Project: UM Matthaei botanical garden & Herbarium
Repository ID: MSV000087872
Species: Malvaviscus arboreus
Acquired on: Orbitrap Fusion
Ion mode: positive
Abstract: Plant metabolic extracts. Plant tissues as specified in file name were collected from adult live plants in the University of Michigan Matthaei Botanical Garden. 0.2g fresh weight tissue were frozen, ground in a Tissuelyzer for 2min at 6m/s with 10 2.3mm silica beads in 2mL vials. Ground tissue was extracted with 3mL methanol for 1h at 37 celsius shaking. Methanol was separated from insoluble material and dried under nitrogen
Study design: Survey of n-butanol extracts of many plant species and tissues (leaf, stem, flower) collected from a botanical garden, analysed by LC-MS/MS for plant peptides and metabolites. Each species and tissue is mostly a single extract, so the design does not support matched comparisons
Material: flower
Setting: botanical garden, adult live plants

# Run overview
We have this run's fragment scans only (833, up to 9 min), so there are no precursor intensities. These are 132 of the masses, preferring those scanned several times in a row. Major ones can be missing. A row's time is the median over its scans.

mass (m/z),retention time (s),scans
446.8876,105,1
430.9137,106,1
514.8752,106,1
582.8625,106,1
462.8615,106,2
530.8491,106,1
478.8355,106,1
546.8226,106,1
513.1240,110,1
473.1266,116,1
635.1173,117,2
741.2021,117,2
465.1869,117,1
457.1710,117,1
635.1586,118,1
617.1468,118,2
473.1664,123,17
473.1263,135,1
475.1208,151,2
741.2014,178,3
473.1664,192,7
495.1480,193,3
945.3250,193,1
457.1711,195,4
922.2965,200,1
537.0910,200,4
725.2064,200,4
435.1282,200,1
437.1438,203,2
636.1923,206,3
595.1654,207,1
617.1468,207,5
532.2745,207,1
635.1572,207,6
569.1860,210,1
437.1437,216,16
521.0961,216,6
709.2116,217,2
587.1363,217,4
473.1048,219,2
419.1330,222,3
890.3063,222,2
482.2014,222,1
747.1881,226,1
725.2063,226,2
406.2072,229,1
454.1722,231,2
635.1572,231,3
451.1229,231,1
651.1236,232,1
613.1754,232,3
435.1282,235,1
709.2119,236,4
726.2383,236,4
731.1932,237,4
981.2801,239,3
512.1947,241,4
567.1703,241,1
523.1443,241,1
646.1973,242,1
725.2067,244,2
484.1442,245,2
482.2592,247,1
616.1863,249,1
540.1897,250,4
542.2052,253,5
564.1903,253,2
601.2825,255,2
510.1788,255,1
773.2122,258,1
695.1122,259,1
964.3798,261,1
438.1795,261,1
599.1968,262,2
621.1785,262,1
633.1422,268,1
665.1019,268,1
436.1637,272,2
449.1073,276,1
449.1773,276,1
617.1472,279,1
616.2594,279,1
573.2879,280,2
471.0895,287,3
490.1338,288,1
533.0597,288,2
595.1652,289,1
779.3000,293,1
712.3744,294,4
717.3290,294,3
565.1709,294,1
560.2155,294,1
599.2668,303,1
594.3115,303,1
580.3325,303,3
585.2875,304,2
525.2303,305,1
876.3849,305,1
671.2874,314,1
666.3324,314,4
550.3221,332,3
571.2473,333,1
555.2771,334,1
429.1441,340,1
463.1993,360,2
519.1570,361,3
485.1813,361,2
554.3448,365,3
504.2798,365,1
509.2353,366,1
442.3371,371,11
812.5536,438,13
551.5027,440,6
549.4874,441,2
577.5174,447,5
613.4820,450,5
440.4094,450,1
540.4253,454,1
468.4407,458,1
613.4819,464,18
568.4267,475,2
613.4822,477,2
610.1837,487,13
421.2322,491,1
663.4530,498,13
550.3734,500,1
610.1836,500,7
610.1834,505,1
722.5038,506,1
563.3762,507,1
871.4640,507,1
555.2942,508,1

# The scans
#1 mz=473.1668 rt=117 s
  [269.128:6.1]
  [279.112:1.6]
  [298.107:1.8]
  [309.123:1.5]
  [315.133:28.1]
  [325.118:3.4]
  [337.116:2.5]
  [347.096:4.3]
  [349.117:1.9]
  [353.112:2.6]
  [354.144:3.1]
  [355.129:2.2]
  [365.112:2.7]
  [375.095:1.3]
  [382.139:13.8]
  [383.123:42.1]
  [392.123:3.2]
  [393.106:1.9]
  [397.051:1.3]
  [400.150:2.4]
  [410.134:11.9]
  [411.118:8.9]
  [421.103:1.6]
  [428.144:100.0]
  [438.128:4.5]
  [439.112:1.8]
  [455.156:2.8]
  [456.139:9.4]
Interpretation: Likely formula C22H24N4O8 ([M+H]+, ion C22H25N4O8+). Class: Carboxylic acids and derivatives.
Assigned peaks: m/z 269.128 C16H17N2O2+ | m/z 315.133 C17H19N2O4+ loss of C5H6N2O4 | m/z 382.139 C20H20N3O5+ loss of C2H5NO3 | m/z 383.123 C20H19N2O6+ loss of C2H6N2O2 | m/z 410.134 C21H20N3O6+ loss of CH5NO2 | m/z 411.118 C21H19N2O7+ loss of CH6N2O | m/z 428.144 C21H22N3O7+ loss of CH3NO | m/z 438.128 C22H20N3O7+ loss of H2O + NH3 | m/z 456.139 C22H22N3O8+ loss of NH3
Possible structures for C22H24N4O8 [M+H]+ (probability): NC(=O)C(O)C1NC(=O)C(N)Cc2ccc(O)c(c2)Oc2cccc(c2)CC(C(=O)O)NC1=O (20%) | NC(=O)C(O)C1N=C(O)C(N)Cc2ccc(O)c(c2)Oc2ccc(cc2)CC(C(=O)O)N=C1O (12%) | other (68%)

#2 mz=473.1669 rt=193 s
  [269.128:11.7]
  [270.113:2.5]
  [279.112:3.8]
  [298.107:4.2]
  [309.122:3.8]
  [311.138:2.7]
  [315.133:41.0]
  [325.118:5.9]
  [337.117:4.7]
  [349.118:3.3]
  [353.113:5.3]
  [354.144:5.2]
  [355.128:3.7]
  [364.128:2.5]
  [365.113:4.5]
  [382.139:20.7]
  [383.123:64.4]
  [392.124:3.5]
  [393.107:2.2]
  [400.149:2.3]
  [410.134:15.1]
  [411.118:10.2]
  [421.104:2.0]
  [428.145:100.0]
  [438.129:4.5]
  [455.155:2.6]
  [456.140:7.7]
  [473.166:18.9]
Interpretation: Likely formula C22H24N4O8 ([M+H]+, ion C22H25N4O8+). Class: Carboxylic acids and derivatives.
Assigned peaks: m/z 269.128 C16H17N2O2+ | m/z 298.107 C17H16NO4+ loss of C5H9N3O4 | m/z 315.133 C17H19N2O4+ loss of C5H6N2O4 | m/z 325.118 C18H17N2O4+ loss of C4H8N2O4 | m/z 337.117 C19H17N2O4+ loss of C3H8N2O4 | m/z 353.113 C19H17N2O5+ loss of C3H8N2O3 | m/z 354.144 C19H20N3O4+ loss of C3H5NO4 | m/z 365.113 C20H17N2O5+ loss of C2H8N2O3 | m/z 382.139 C20H20N3O5+ loss of C2H5NO3 | m/z 383.123 C20H19N2O6+ loss of C2H6N2O2 | m/z 410.134 C21H20N3O6+ loss of CH5NO2 | m/z 411.118 C21H19N2O7+ loss of CH6N2O | m/z 428.145 C21H22N3O7+ loss of CH3NO | m/z 438.129 C22H20N3O7+ loss of H2O + NH3 | m/z 456.140 C22H22N3O8+ loss of NH3 | m/z 473.166 C22H25N4O8+ precursor
Possible structures for C22H24N4O8 [M+H]+ (probability): NC(=O)C(O)C1NC(=O)C(N)Cc2ccc(O)c(c2)Oc2cccc(c2)CC(C(=O)O)NC1=O (16%) | NC(=O)C(O)C1N=C(O)C(N)Cc2ccc(O)c(c2)Oc2ccc(cc2)CC(C(=O)O)N=C1O (12%) | other (72%)

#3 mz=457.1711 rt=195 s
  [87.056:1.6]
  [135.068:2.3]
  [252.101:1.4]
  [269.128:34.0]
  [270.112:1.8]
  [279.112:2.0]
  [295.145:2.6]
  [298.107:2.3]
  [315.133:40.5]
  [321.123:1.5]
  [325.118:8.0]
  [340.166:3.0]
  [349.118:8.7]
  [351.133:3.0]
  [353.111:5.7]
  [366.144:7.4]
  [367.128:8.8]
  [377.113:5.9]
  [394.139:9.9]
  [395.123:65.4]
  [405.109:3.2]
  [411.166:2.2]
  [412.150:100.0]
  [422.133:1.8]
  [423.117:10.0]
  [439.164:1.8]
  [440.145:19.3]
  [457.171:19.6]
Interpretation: Tentatively NC(=O)CC1NC(=O)C(N)Cc2ccc(O)c(c2)Oc2ccc(cc2)CC(C(=O)O)NC1=O or a related isomer (C22H24N4O7, [M+H]+). Class: Carboxylic acids and derivatives.
Assigned peaks: m/z 269.128 C16H17N2O2+ loss of C6H8N2O5 | m/z 315.133 C17H19N2O4+ loss of C5H6N2O3 | m/z 325.118 C18H17N2O4+ loss of C4H8N2O3 | m/z 349.118 C20H17N2O4+ loss of C2H8N2O3 | m/z 353.111 C14H17N4O7+ loss of C8H8 | m/z 366.144 C20H20N3O4+ loss of C2H5NO3 | m/z 367.128 C20H19N2O5+ loss of C2H6N2O2 | m/z 377.113 C21H17N2O5+ | m/z 394.139 C21H20N3O5+ loss of CH5NO2 | m/z 395.123 C21H19N2O6+ loss of CH6N2O | m/z 412.150 C21H22N3O6+ loss of CH3NO | m/z 440.145 C22H22N3O7+ loss of NH3 | m/z 457.171 C22H25N4O7+ precursor
Possible structures for C22H24N4O7 [M+H]+ (probability): NC(=O)CC1NC(=O)C(N)Cc2ccc(O)c(c2)Oc2ccc(cc2)CC(C(=O)O)NC1=O (24%) | NC(=O)CC1NC(=O)C(N)Cc2ccc(O)c(c2)Oc2cccc(c2)CC(C(=O)O)NC1=O (24%) | other (52%)

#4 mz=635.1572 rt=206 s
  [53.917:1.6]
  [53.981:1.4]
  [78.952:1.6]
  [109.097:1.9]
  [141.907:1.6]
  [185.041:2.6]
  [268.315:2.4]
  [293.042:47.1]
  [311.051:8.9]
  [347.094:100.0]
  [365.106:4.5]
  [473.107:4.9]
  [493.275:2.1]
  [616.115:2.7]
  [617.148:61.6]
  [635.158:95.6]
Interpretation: Likely formula C27H32O16 ([M+Na]+, ion C27H32NaO16+).
Assigned peaks: m/z 293.042 C15H10NaO5+ | m/z 347.094 C12H20NaO10+ | m/z 365.106 C12H22NaO11+ | m/z 473.107 C21H22NaO11+ loss of C6H10O5 | m/z 617.148 C27H30NaO15+ loss of H2O | m/z 635.158 C27H32NaO16+ precursor

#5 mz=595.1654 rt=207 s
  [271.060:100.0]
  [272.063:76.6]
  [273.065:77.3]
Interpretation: Likely Pelargonidin-3,5-di-beta-D-glucoside, OCC1OC(Oc2cc3c(OC4OC(CO)C(O)C(O)C4O)cc(O)cc3[o+]c2-c2ccc(O)cc2)C(O)C(O)C1O or a close isomer (C27H31O15, [M]+). Class: Flavonoids.
Assigned peaks: m/z 271.060 C15H11O5+
Possible structures (probability): Pelargonidin-3,5-di-beta-D-glucoside, OCC1OC(Oc2cc3c(OC4OC(CO)C(O)C(O)C4O)cc(O)cc3[o+]c2-c2ccc(O)cc2)C(O)C(O)C1O as [M]+ (37%) | Pelargonidin 3-O-sophoroside, OCC1OC(OC2C(Oc3cc4c(O)cc(O)cc4[o+]c3-c3ccc(O)cc3)OC(CO)C(O)C2O)C(O)C(O)C1O as [M]+ (13%) | Apigenin 7-O-glucosylglucoside, O=c1cc(-c2ccc(O)cc2)oc2cc(OC3OC(CO)C(OC4OC(CO)C(O)C(O)C4O)C(O)C3O)cc(O)c12 as [M+H]+ (3%) | OCC1OC(OC2C(Oc3cc(O)cc4[o+]c(-c5ccc(O)c(O)c5)ccc34)OC(CO)C(O)C2O)C(O)C(O)C1O as [M]+ (3%) | other (44%)

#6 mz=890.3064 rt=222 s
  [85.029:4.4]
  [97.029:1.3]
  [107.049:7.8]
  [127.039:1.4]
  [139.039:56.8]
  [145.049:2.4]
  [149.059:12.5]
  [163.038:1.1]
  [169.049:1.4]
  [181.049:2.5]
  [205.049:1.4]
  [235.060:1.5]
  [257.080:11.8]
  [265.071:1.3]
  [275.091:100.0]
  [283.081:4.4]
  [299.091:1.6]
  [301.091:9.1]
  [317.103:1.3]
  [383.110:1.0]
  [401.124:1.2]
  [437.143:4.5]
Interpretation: Likely OCC1OC(Oc2cc(O)c3c(c2)OC(c2ccc(O)cc2)C(O)C3)C(O)C(O)C1O or a close isomer (C21H24O10, [2M+NH4]+). Class: Flavonoids. This ion alone may not settle the call.
Assigned peaks: m/z 85.029 C4H5O2+ | m/z 107.049 C7H7O+ | m/z 139.039 C7H7O3+ | m/z 149.059 C9H9O2+ | m/z 257.080 C15H13O4+ | m/z 275.091 C15H15O5+ | m/z 283.081 C13H15O7+ | m/z 301.091 C13H17O8+ | m/z 437.143 C21H25O10+

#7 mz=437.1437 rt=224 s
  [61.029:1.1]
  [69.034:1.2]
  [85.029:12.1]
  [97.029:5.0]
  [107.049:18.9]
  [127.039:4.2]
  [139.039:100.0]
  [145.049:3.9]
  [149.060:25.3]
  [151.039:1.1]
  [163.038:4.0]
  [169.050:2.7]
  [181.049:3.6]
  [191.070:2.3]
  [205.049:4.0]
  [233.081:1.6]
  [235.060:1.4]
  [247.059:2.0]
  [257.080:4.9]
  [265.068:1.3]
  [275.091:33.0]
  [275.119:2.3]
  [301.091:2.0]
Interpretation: Level 3: C21H24O10 | [M+H]+ | OCC1OC(Oc2cc(O)c3c(c2)OC(c2ccc(O)cc2)C(O)C3)C(O)C(O)C1O or isomer. Class: Phenylpropanoids and polyketides > Flavonoids.
Assigned peaks: m/z 107.049 C7H7O+ | m/z 139.039 C7H7O3+ | m/z 149.060 C9H9O2+ | m/z 151.039 C8H7O3+ | m/z 163.038 C9H7O3+ | m/z 169.050 C8H9O4+ | m/z 181.049 C9H9O4+ | m/z 191.070 C11H11O3+ | m/z 233.081 C13H13O4+ | m/z 257.080 C15H13O4+ loss of C6H12O6 | m/z 275.091 C15H15O5+ loss of C6H10O5

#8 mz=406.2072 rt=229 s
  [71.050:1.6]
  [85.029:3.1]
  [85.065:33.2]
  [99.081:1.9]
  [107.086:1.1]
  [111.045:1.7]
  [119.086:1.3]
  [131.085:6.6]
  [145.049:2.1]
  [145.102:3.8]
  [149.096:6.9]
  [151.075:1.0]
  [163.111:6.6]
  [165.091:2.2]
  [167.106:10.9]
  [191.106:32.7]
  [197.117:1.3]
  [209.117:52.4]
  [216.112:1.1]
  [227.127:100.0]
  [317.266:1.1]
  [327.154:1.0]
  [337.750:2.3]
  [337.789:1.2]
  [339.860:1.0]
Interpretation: Neutral formula C18H28O9 ([M+NH4]+); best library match 12:4+3O fatty acyl hexoside, SMILES O=C(O)CC1CCC(=O)C1CC=CCCOC1OC(CO)C(O)C(O)C1O. A positional isomer or stereoisomer could give the same spectrum. Compound class: Fatty Acyls.
Assigned peaks: m/z 71.050 C4H7O+ | m/z 85.029 C4H5O2+ | m/z 85.065 C5H9O+ | m/z 99.081 C6H11O+ | m/z 111.045 C6H7O2+ | m/z 131.085 C10H11+ | m/z 145.049 C6H9O4+ | m/z 145.102 C11H13+ | m/z 149.096 C10H13O+ | m/z 163.111 C11H15O+ | m/z 165.091 C10H13O2+ | m/z 167.106 C10H15O2+ | m/z 191.106 C12H15O2+ | m/z 197.117 C11H17O3+ | m/z 209.117 C12H17O3+ loss of C6H15NO6 | m/z 227.127 C12H19O4+ loss of C6H13NO5

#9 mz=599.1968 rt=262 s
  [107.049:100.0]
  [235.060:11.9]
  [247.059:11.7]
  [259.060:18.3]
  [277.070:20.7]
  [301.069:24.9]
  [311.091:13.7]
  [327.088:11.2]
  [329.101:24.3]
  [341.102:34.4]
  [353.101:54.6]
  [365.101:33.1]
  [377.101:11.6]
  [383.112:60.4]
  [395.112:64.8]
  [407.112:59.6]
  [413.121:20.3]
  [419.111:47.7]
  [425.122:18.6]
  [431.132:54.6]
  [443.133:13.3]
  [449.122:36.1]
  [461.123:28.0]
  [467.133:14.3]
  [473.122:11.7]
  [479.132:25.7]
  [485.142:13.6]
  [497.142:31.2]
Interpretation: [M+H]+ of C27H34O15, probably Phloretin + C-Hex, C-Hex, O=C(CCc1ccc(O)cc1)c1c(O)c(C2OC(CO)C(O)C(O)C2O)c(O)c(C2OC(CO)C(O)C(O)C2O)c1O. Class: Linear 1,3-diarylpropanoids.
Assigned peaks: m/z 107.049 C7H7O+ hydroxybenzyl | m/z 235.060 C12H11O5+ | m/z 247.059 C13H11O5+ | m/z 259.060 C14H11O5+ | m/z 277.070 C14H13O6+ | m/z 311.091 C18H15O5+ | m/z 327.088 C18H15O6+ | m/z 329.101 C18H17O6+ | m/z 341.102 C19H17O6+ | m/z 419.111 C24H19O7+ | m/z 431.132 C22H23O9+ loss of C5H12O6 | m/z 449.122 C25H21O8+ | m/z 467.133 C25H23O9+ | m/z 479.132 C26H23O9+ | m/z 485.142 C25H25O10+
Possible structures for C27H34O15 [M+H]+ (probability): Phloretin + C-Hex, C-Hex, O=C(CCc1ccc(O)cc1)c1c(O)c(C2OC(CO)C(O)C(O)C2O)c(O)c(C2OC(CO)C(O)C(O)C2O)c1O (75%) | O=C(CCc1cc(C2OC(CO)C(O)C(O)C2O)c(O)c(C2OC(CO)C(O)C(O)C2O)c1)c1c(O)cc(O)cc1O (4%) | other (21%)

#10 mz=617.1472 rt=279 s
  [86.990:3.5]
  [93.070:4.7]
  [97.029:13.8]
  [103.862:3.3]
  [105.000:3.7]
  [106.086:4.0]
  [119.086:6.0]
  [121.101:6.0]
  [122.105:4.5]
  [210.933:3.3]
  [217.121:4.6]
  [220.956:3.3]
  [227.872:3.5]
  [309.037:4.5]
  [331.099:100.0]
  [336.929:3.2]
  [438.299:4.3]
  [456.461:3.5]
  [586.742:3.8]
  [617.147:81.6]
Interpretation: Tentatively kaempferol-3-O-rutinoside, CC1OC(OCC2OC(Oc3c(-c4ccc(O)cc4)oc4cc(O)cc(O)c4c3=O)C(O)C(O)C2O)C(O)C(O)C1O or a related isomer (C27H30O15, [M+Na]+). Class: Flavonoids.
Assigned peaks: m/z 93.070 C7H9+ | m/z 97.029 C5H5O2+ | m/z 119.086 C9H11+ | m/z 121.101 C9H13+ | m/z 309.037 C15H10NaO6+ | m/z 331.099 C12H20NaO9+ | m/z 617.147 C27H30NaO15+ precursor
Possible structures for C27H30O15 [M+Na]+ (probability): kaempferol-3-O-rutinoside, CC1OC(OCC2OC(Oc3c(-c4ccc(O)cc4)oc4cc(O)cc(O)c4c3=O)C(O)C(O)C2O)C(O)C(O)C1O (33%) | Kaempferol-7-O-neohesperidoside, CC1OC(OC2C(Oc3cc(O)c4c(=O)c(O)c(-c5ccc(O)cc5)oc4c3)OC(CO)C(O)C2O)C(O)C(O)C1O (21%) | CC1OC(OCC2OC(Oc3cc(O)cc4oc(-c5ccc(O)cc5)c(O)c(=O)c34)C(O)C(O)C2O)C(O)C(O)C1O (3%) | other (43%)

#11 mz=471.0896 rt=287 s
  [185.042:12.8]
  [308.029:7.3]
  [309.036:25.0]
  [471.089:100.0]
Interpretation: Likely Kaempferol-3-O-glucoside, O=c1c(OC2OC(CO)C(O)C(O)C2O)c(-c2ccc(O)cc2)oc2cc(O)cc(O)c12 or a close isomer (C21H20O11, [M+Na]+). Class: Flavonoids.
Assigned peaks: m/z 185.042 C6H10NaO5+ | m/z 308.029 C15H9NaO6+• | m/z 309.036 C15H10NaO6+ loss of C6H10O5 | m/z 471.089 C21H20NaO11+ precursor

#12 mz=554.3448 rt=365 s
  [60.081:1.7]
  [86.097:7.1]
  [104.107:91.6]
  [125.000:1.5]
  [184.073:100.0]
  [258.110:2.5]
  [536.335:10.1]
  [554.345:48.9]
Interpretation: A weak lead: PC 18:0;O, C26H52NO9P, [M+H]+.
Assigned peaks: m/z 86.097 C5H12N+ | m/z 104.107 C5H14NO+ | m/z 184.073 C5H15NO4P+ | m/z 536.335 C26H51NO8P+ loss of H2O | m/z 554.345 C26H53NO9P+ precursor

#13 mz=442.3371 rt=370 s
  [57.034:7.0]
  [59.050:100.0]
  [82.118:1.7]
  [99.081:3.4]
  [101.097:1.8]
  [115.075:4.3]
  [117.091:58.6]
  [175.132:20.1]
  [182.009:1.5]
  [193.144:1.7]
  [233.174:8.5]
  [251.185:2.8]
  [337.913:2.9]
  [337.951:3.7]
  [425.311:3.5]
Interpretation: [M+NH4]+ of C21H44O8, probably PPG (7), CC(O)COC(C)COC(C)COC(C)COC(C)COC(C)COC(C)CO. Class: Organooxygen compounds.
Assigned peaks: m/z 57.034 C3H5O+ | m/z 59.050 C3H7O+ | m/z 115.075 C6H11O2+ | m/z 117.091 C6H13O2+ | m/z 175.132 C9H19O3+ | m/z 233.174 C12H25O4+
Possible structures for C21H44O8 [M+NH4]+ (probability): PPG (7), CC(O)COC(C)COC(C)COC(C)COC(C)COC(C)COC(C)CO (86%) | CC(O)COCC(C)OCC(C)OCC(C)OCC(C)OCC(C)OCC(C)O (3%) | other (11%)

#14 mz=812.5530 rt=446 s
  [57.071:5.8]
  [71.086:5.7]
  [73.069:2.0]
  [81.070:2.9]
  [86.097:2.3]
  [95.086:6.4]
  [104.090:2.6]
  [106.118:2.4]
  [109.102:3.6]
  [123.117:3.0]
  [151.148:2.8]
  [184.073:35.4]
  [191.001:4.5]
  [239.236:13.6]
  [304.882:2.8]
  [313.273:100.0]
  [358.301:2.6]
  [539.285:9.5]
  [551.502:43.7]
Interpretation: [M+NH4]+ of SQDG 16:0_16:0, C41H78O12S (rule-based lipid annotation).
Assigned peaks: m/z 57.071 C4H9+ | m/z 71.086 C5H11+ | m/z 95.086 C7H11+ | m/z 191.001 C6H7O5S+ | m/z 239.236 C16H31O+ | m/z 313.273 C19H37O3+ | m/z 551.502 C35H67O4+

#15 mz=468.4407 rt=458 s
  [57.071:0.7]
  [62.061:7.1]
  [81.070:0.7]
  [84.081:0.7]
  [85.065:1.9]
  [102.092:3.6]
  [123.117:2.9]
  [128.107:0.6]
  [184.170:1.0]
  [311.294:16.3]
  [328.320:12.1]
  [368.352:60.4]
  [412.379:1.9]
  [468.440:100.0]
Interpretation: Likely CCCCCCCCCCCCCCCCCC(=O)OCCN1C(C)(C)CC(O)CC1(C)C or a close isomer (C29H57NO3, [M+H]+). Class: Fatty Acyls.
Assigned peaks: m/z 62.061 C2H8NO+ | m/z 102.092 C5H12NO+ | m/z 123.117 C9H15+ | m/z 311.294 C20H39O2+ loss of C9H19NO | m/z 328.320 C20H42NO2+ loss of C9H16O | m/z 368.352 C23H46NO2+ loss of C6H12O | m/z 468.440 C29H58NO3+ precursor

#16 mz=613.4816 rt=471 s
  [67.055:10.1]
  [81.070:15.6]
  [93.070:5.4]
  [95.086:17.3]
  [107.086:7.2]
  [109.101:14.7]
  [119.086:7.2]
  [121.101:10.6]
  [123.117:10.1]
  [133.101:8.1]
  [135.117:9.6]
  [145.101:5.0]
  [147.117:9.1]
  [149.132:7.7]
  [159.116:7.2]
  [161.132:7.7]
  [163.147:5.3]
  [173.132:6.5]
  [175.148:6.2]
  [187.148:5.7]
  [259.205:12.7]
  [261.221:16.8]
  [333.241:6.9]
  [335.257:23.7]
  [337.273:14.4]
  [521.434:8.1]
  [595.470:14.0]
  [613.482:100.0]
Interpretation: Likely formula C39H64O5 ([M+H]+, ion C39H65O5+). Class: Glycerolipids.
Assigned peaks: m/z 67.055 C5H7+ | m/z 81.070 C6H9+ | m/z 93.070 C7H9+ | m/z 95.086 C7H11+ | m/z 107.086 C8H11+ | m/z 109.101 C8H13+ | m/z 119.086 C9H11+ | m/z 121.101 C9H13+ | m/z 123.117 C9H15+ | m/z 133.101 C10H13+ | m/z 135.117 C10H15+ | m/z 145.101 C11H13+ | m/z 147.117 C11H15+ | m/z 149.132 C11H17+ | m/z 159.116 C12H15+ | m/z 161.132 C12H17+ | m/z 163.147 C12H19+ | m/z 173.132 C13H17+ | m/z 175.148 C13H19+ | m/z 187.148 C14H19+ | m/z 259.205 C18H27O+ | m/z 261.221 C18H29O+ | m/z 333.241 C21H33O3+ | m/z 335.257 C21H35O3+ | m/z 337.273 C21H37O3+ | m/z 521.434 C36H57O2+ loss of C3H8O3 | m/z 595.470 C39H63O4+ loss of H2O | m/z 613.482 C39H65O5+ precursor

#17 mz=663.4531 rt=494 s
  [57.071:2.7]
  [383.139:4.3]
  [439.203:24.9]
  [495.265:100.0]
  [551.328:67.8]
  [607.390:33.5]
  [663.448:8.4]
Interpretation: Tris(2,4-di-tert-butylphenyl)phosphate, C42H63O4P, [M+H]+, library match (level 2). SMILES CC(C)(C)c1ccc(OP(=O)(Oc2ccc(C(C)(C)C)cc2C(C)(C)C)Oc2ccc(C(C)(C)C)cc2C(C)(C)C)c(C(C)(C)C)c1 Stereochemistry is not determined. Class: Organic acids and derivatives > Organic phosphoric acids and derivatives.
Assigned peaks: m/z 383.139 C22H24O4P+ | m/z 439.203 C26H32O4P+ | m/z 495.265 C30H40O4P+ loss of C12H24 | m/z 551.328 C34H48O4P+ loss of C8H16 | m/z 607.390 C38H56O4P+ loss of C4H8 | m/z 663.448 C42H64O4P+ precursor

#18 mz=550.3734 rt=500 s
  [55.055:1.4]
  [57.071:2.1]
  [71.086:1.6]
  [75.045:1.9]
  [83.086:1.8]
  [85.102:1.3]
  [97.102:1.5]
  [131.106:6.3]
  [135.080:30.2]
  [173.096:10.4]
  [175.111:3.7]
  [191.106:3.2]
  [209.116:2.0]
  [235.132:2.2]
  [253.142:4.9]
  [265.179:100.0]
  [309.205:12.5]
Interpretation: Tentatively CCCCOCCOCC(O)COc1ccc(C(C)(C)c2ccc(OCC(O)COCCCC)cc2)cc1 (C31H48O7, [M+NH4]+). Class: Benzene and substituted derivatives.
Assigned peaks: m/z 131.106 C7H15O2+ | m/z 135.080 C9H11O+ | m/z 173.096 C12H13O+ | m/z 253.142 C14H21O4+ | m/z 265.179 C16H25O3+ | m/z 309.205 C18H29O4+
Possible structures for C31H48O7 [M+NH4]+ (probability): CCCCOCCOCC(O)COc1ccc(C(C)(C)c2ccc(OCC(O)COCCCC)cc2)cc1 (65%) | CC(C)COCCOCC(O)COc1ccc(C(C)(C)c2ccc(OCC(O)COCC(C)C)cc2)cc1 (in silico) (3%) | other (32%)

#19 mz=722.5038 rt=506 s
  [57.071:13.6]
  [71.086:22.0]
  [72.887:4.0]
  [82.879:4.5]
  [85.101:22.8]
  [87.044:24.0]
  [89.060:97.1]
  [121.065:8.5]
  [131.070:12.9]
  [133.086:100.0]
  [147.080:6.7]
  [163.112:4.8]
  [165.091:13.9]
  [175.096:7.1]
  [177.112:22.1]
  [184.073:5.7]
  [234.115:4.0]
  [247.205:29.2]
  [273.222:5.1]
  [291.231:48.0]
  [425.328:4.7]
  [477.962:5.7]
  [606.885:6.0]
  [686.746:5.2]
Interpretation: Tentatively CCCCCCCCCc1ccc(OCCOCCOCCOCCOCCOCCOCCOCCOCCOCCOCCO)cc1 or a related isomer (C37H68O12, [M+NH4]+). Class: Phenol ethers.
Assigned peaks: m/z 57.071 C4H9+ | m/z 71.086 C5H11+ | m/z 85.101 C6H13+ | m/z 87.044 C4H7O2+ | m/z 89.060 C4H9O2+ | m/z 121.065 C8H9O+ | m/z 131.070 C6H11O3+ | m/z 133.086 C6H13O3+ | m/z 147.080 C10H11O+ | m/z 163.112 C11H15O+ | m/z 165.091 C10H13O2+ | m/z 175.096 C8H15O4+ | m/z 177.112 C8H17O4+ | m/z 247.205 C17H27O+ | m/z 273.222 C19H29O+ | m/z 291.231 C19H31O2+ | m/z 425.328 C25H45O5+
Possible structures for C37H68O12 [M+NH4]+ (probability): CCCCCCCCCc1ccc(OCCOCCOCCOCCOCCOCCOCCOCCOCCOCCOCCO)cc1 (37%) | CCCCCCC(C)(C)c1ccc(OCCOCCOCCOCCOCCOCCOCCOCCOCCOCCOCCO)cc1 (11%) | CCC(C)CCC(CC)c1ccc(OCCOCCOCCOCCOCCOCCOCCOCCOCCOCCOCCO)cc1 (6%) | other (46%)

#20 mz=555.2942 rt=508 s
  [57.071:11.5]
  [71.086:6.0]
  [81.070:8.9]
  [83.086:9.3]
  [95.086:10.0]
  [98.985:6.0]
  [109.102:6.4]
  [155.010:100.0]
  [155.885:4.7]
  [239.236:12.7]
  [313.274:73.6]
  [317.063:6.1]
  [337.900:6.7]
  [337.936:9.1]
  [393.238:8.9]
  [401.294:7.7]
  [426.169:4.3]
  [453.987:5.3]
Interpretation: Likely the lipid LPI 16:0 (C25H49O12P, [M+H-H2O]+).
Assigned peaks: m/z 57.071 C4H9+ | m/z 71.086 C5H11+ | m/z 81.070 C6H9+ | m/z 83.086 C6H11+ | m/z 95.086 C7H11+ | m/z 98.985 H4O4P+ | m/z 109.102 C8H13+ | m/z 155.010 C3H8O5P+ | m/z 239.236 C16H31O+ | m/z 313.274 C19H37O3+ | m/z 317.063 C9H18O10P+

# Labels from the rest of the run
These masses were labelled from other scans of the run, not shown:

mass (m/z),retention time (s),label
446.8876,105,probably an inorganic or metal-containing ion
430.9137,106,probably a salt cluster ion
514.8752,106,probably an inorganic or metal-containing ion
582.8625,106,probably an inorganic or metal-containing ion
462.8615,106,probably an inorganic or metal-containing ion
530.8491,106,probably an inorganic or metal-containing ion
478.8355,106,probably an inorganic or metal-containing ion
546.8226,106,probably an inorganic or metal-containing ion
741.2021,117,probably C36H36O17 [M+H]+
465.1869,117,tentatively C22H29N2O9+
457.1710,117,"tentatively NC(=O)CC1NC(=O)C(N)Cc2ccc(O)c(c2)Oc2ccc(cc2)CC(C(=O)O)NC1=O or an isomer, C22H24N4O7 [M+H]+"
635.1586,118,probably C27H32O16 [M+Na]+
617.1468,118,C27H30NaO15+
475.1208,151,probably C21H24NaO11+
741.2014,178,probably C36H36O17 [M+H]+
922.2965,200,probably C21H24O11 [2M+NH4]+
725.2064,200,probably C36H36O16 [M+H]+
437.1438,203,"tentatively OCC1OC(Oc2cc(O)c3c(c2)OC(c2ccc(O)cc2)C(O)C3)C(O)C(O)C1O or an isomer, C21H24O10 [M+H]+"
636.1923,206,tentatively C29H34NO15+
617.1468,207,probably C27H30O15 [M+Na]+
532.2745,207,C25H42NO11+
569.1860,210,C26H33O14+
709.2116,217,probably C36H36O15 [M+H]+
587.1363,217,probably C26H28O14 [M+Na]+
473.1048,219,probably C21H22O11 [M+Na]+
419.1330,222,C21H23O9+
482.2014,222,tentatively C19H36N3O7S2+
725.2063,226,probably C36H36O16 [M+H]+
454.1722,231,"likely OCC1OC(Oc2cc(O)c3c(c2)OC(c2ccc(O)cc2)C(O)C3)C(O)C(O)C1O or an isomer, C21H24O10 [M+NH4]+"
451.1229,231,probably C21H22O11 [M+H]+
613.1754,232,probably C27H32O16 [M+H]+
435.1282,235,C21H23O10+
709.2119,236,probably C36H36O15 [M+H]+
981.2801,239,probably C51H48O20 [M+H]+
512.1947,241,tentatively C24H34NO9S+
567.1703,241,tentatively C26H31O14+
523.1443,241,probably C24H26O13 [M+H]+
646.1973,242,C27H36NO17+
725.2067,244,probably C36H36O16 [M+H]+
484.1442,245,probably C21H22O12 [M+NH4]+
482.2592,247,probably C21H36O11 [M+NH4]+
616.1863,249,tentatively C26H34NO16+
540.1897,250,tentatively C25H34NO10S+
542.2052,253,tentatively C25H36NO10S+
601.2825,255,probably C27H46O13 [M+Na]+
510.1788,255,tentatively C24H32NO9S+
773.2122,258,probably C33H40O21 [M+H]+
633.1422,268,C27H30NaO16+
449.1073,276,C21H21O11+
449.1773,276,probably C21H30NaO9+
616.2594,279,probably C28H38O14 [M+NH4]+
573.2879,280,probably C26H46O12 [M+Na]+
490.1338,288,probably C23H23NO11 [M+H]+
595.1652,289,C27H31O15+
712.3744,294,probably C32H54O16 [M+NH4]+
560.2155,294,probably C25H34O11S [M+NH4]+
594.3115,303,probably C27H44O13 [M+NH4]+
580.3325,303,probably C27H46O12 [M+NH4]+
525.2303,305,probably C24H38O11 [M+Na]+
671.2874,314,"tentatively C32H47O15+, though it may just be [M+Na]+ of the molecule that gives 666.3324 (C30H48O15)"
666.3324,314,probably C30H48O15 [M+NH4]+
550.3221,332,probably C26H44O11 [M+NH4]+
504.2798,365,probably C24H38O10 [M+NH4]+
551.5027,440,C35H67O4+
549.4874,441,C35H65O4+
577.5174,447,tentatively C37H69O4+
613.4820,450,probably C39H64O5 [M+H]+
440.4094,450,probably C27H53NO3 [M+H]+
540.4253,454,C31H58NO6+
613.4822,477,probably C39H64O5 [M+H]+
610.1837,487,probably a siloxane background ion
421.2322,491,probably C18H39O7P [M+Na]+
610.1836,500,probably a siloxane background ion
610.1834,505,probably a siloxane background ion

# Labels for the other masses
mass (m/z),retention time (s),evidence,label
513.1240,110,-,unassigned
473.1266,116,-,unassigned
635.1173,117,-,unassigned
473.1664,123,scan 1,probably C22H24N4O8 [M+H]+
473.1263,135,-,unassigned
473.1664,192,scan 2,probably C22H24N4O8 [M+H]+
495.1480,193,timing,probably [M+Na]+ of the molecule that gives 473.1664 (C22H24N4O8)
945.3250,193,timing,probably [2M+H]+ of the molecule that gives 473.1664 (C22H24N4O8)
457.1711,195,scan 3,"tentatively NC(=O)CC1NC(=O)C(N)Cc2ccc(O)c(c2)Oc2ccc(cc2)CC(C(=O)O)NC1=O or an isomer, C22H24N4O7 [M+H]+"
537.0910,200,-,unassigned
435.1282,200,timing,probably [M+H-H2O]+ of the molecule that gives 922.2965 (C21H24O11)
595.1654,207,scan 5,"likely Pelargonidin-3,5-di-beta-D-glucoside or an isomer, C27H31O15 [M]+"
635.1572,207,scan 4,probably C27H32O16 [M+Na]+
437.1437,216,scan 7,"tentatively OCC1OC(Oc2cc(O)c3c(c2)OC(c2ccc(O)cc2)C(O)C3)C(O)C(O)C1O or an isomer, C21H24O10 [M+H]+"
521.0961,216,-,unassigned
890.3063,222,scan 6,"likely OCC1OC(Oc2cc(O)c3c(c2)OC(c2ccc(O)cc2)C(O)C3)C(O)C(O)C1O or an isomer, C21H24O10 [2M+NH4]+"
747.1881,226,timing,probably [M+Na]+ of the molecule that gives 725.2063 (C36H36O16)
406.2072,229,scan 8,"putatively 12:4+3O fatty acyl hexoside or an isomer, C18H28O9 [M+NH4]+"
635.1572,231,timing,probably [M+Na]+ of the molecule that gives 613.1754 (C27H32O16)
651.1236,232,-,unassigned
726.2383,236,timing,probably [M+NH4]+ of the molecule that gives 709.2119 (C36H36O15)
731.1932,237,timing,probably [M+Na]+ of the molecule that gives 709.2119 (C36H36O15)
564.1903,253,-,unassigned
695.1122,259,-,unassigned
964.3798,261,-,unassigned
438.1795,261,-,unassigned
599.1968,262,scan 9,"likely Phloretin + C-Hex, C-Hex, C27H34O15 [M+H]+"
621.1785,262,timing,"probably [M+Na]+ of the molecule that gives 599.1968 (likely Phloretin + C-Hex, C-Hex)"
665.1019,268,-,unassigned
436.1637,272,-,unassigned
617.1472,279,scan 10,"tentatively kaempferol-3-O-rutinoside or an isomer, C27H30O15 [M+Na]+"
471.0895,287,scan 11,"likely Kaempferol-3-O-glucoside or an isomer, C21H20O11 [M+Na]+"
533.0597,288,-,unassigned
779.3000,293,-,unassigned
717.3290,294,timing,probably [M+Na]+ of the molecule that gives 712.3744 (C32H54O16)
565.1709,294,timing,probably [M+Na]+ of the molecule that gives 560.2155 (C25H34O11S)
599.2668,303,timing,probably [M+Na]+ of the molecule that gives 594.3115 (C27H44O13)
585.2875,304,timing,probably [M+Na]+ of the molecule that gives 580.3325 (C27H46O12)
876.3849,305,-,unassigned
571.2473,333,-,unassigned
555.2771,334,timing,probably [M+Na]+ of the molecule that gives 550.3221 (C26H44O11)
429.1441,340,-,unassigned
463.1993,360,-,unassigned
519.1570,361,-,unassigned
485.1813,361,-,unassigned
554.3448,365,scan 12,"tentatively PC 18:0;O, C26H52NO9P [M+H]+"
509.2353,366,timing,probably [M+Na]+ of the molecule that gives 504.2798 (C24H38O10)
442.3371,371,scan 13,"likely PPG (7), C21H44O8 [M+NH4]+, usually a lab contaminant"
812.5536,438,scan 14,"SQDG 16:0_16:0, C41H78O12S [M+NH4]+"
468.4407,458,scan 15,"likely CCCCCCCCCCCCCCCCCC(=O)OCCN1C(C)(C)CC(O)CC1(C)C or an isomer, C29H57NO3 [M+H]+, usually a lab contaminant"
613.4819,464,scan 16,probably C39H64O5 [M+H]+
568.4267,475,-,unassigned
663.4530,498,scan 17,"putatively Tris(2,4-di-tert-butylphenyl)phosphate, C42H63O4P [M+H]+, usually a lab contaminant"
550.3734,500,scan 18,"tentatively CCCCOCCOCC(O)COc1ccc(C(C)(C)c2ccc(OCC(O)COCCCC)cc2)cc1, C31H48O7 [M+NH4]+, usually a lab contaminant"
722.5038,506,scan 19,"tentatively CCCCCCCCCc1ccc(OCCOCCOCCOCCOCCOCCOCCOCCOCCOCCOCCO)cc1 or an isomer, C37H68O12 [M+NH4]+, usually a lab contaminant"
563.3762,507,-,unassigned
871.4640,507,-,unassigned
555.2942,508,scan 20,"likely LPI 16:0, C25H49O12P [M+H-H2O]+"

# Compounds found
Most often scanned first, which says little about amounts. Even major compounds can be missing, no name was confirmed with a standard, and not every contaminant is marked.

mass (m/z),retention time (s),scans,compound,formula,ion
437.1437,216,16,tentatively OCC1OC(Oc2cc(O)c3c(c2)OC(c2ccc(O)cc2)C(O)C3)C(O)C(O)C1O or an isomer,C21H24O10,[M+H]+
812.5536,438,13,SQDG 16:0_16:0,C41H78O12S,[M+NH4]+
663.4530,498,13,"putatively Tris(2,4-di-tert-butylphenyl)phosphate, usually a lab contaminant",C42H63O4P,[M+H]+
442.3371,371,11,"likely PPG (7), usually a lab contaminant",C21H44O8,[M+NH4]+
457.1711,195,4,tentatively NC(=O)CC1NC(=O)C(N)Cc2ccc(O)c(c2)Oc2ccc(cc2)CC(C(=O)O)NC1=O or an isomer,C22H24N4O7,[M+H]+
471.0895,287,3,likely Kaempferol-3-O-glucoside or an isomer,C21H20O11,[M+Na]+
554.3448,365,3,tentatively PC 18:0;O,C26H52NO9P,[M+H]+
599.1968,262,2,"likely Phloretin + C-Hex, C-Hex",C27H34O15,[M+H]+
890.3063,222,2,likely OCC1OC(Oc2cc(O)c3c(c2)OC(c2ccc(O)cc2)C(O)C3)C(O)C(O)C1O or an isomer,C21H24O10,[2M+NH4]+
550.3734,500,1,"tentatively CCCCOCCOCC(O)COc1ccc(C(C)(C)c2ccc(OCC(O)COCCCC)cc2)cc1, usually a lab contaminant",C31H48O7,[M+NH4]+
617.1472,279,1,tentatively kaempferol-3-O-rutinoside or an isomer,C27H30O15,[M+Na]+
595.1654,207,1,"likely Pelargonidin-3,5-di-beta-D-glucoside or an isomer",C27H31O15,[M]+
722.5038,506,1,"tentatively CCCCCCCCCc1ccc(OCCOCCOCCOCCOCCOCCOCCOCCOCCOCCOCCO)cc1 or an isomer, usually a lab contaminant",C37H68O12,[M+NH4]+
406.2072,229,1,putatively 12:4+3O fatty acyl hexoside or an isomer,C18H28O9,[M+NH4]+
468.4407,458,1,"likely CCCCCCCCCCCCCCCCCC(=O)OCCN1C(C)(C)CC(O)CC1(C)C or an isomer, usually a lab contaminant",C29H57NO3,[M+H]+
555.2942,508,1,likely LPI 16:0,C25H49O12P,[M+H-H2O]+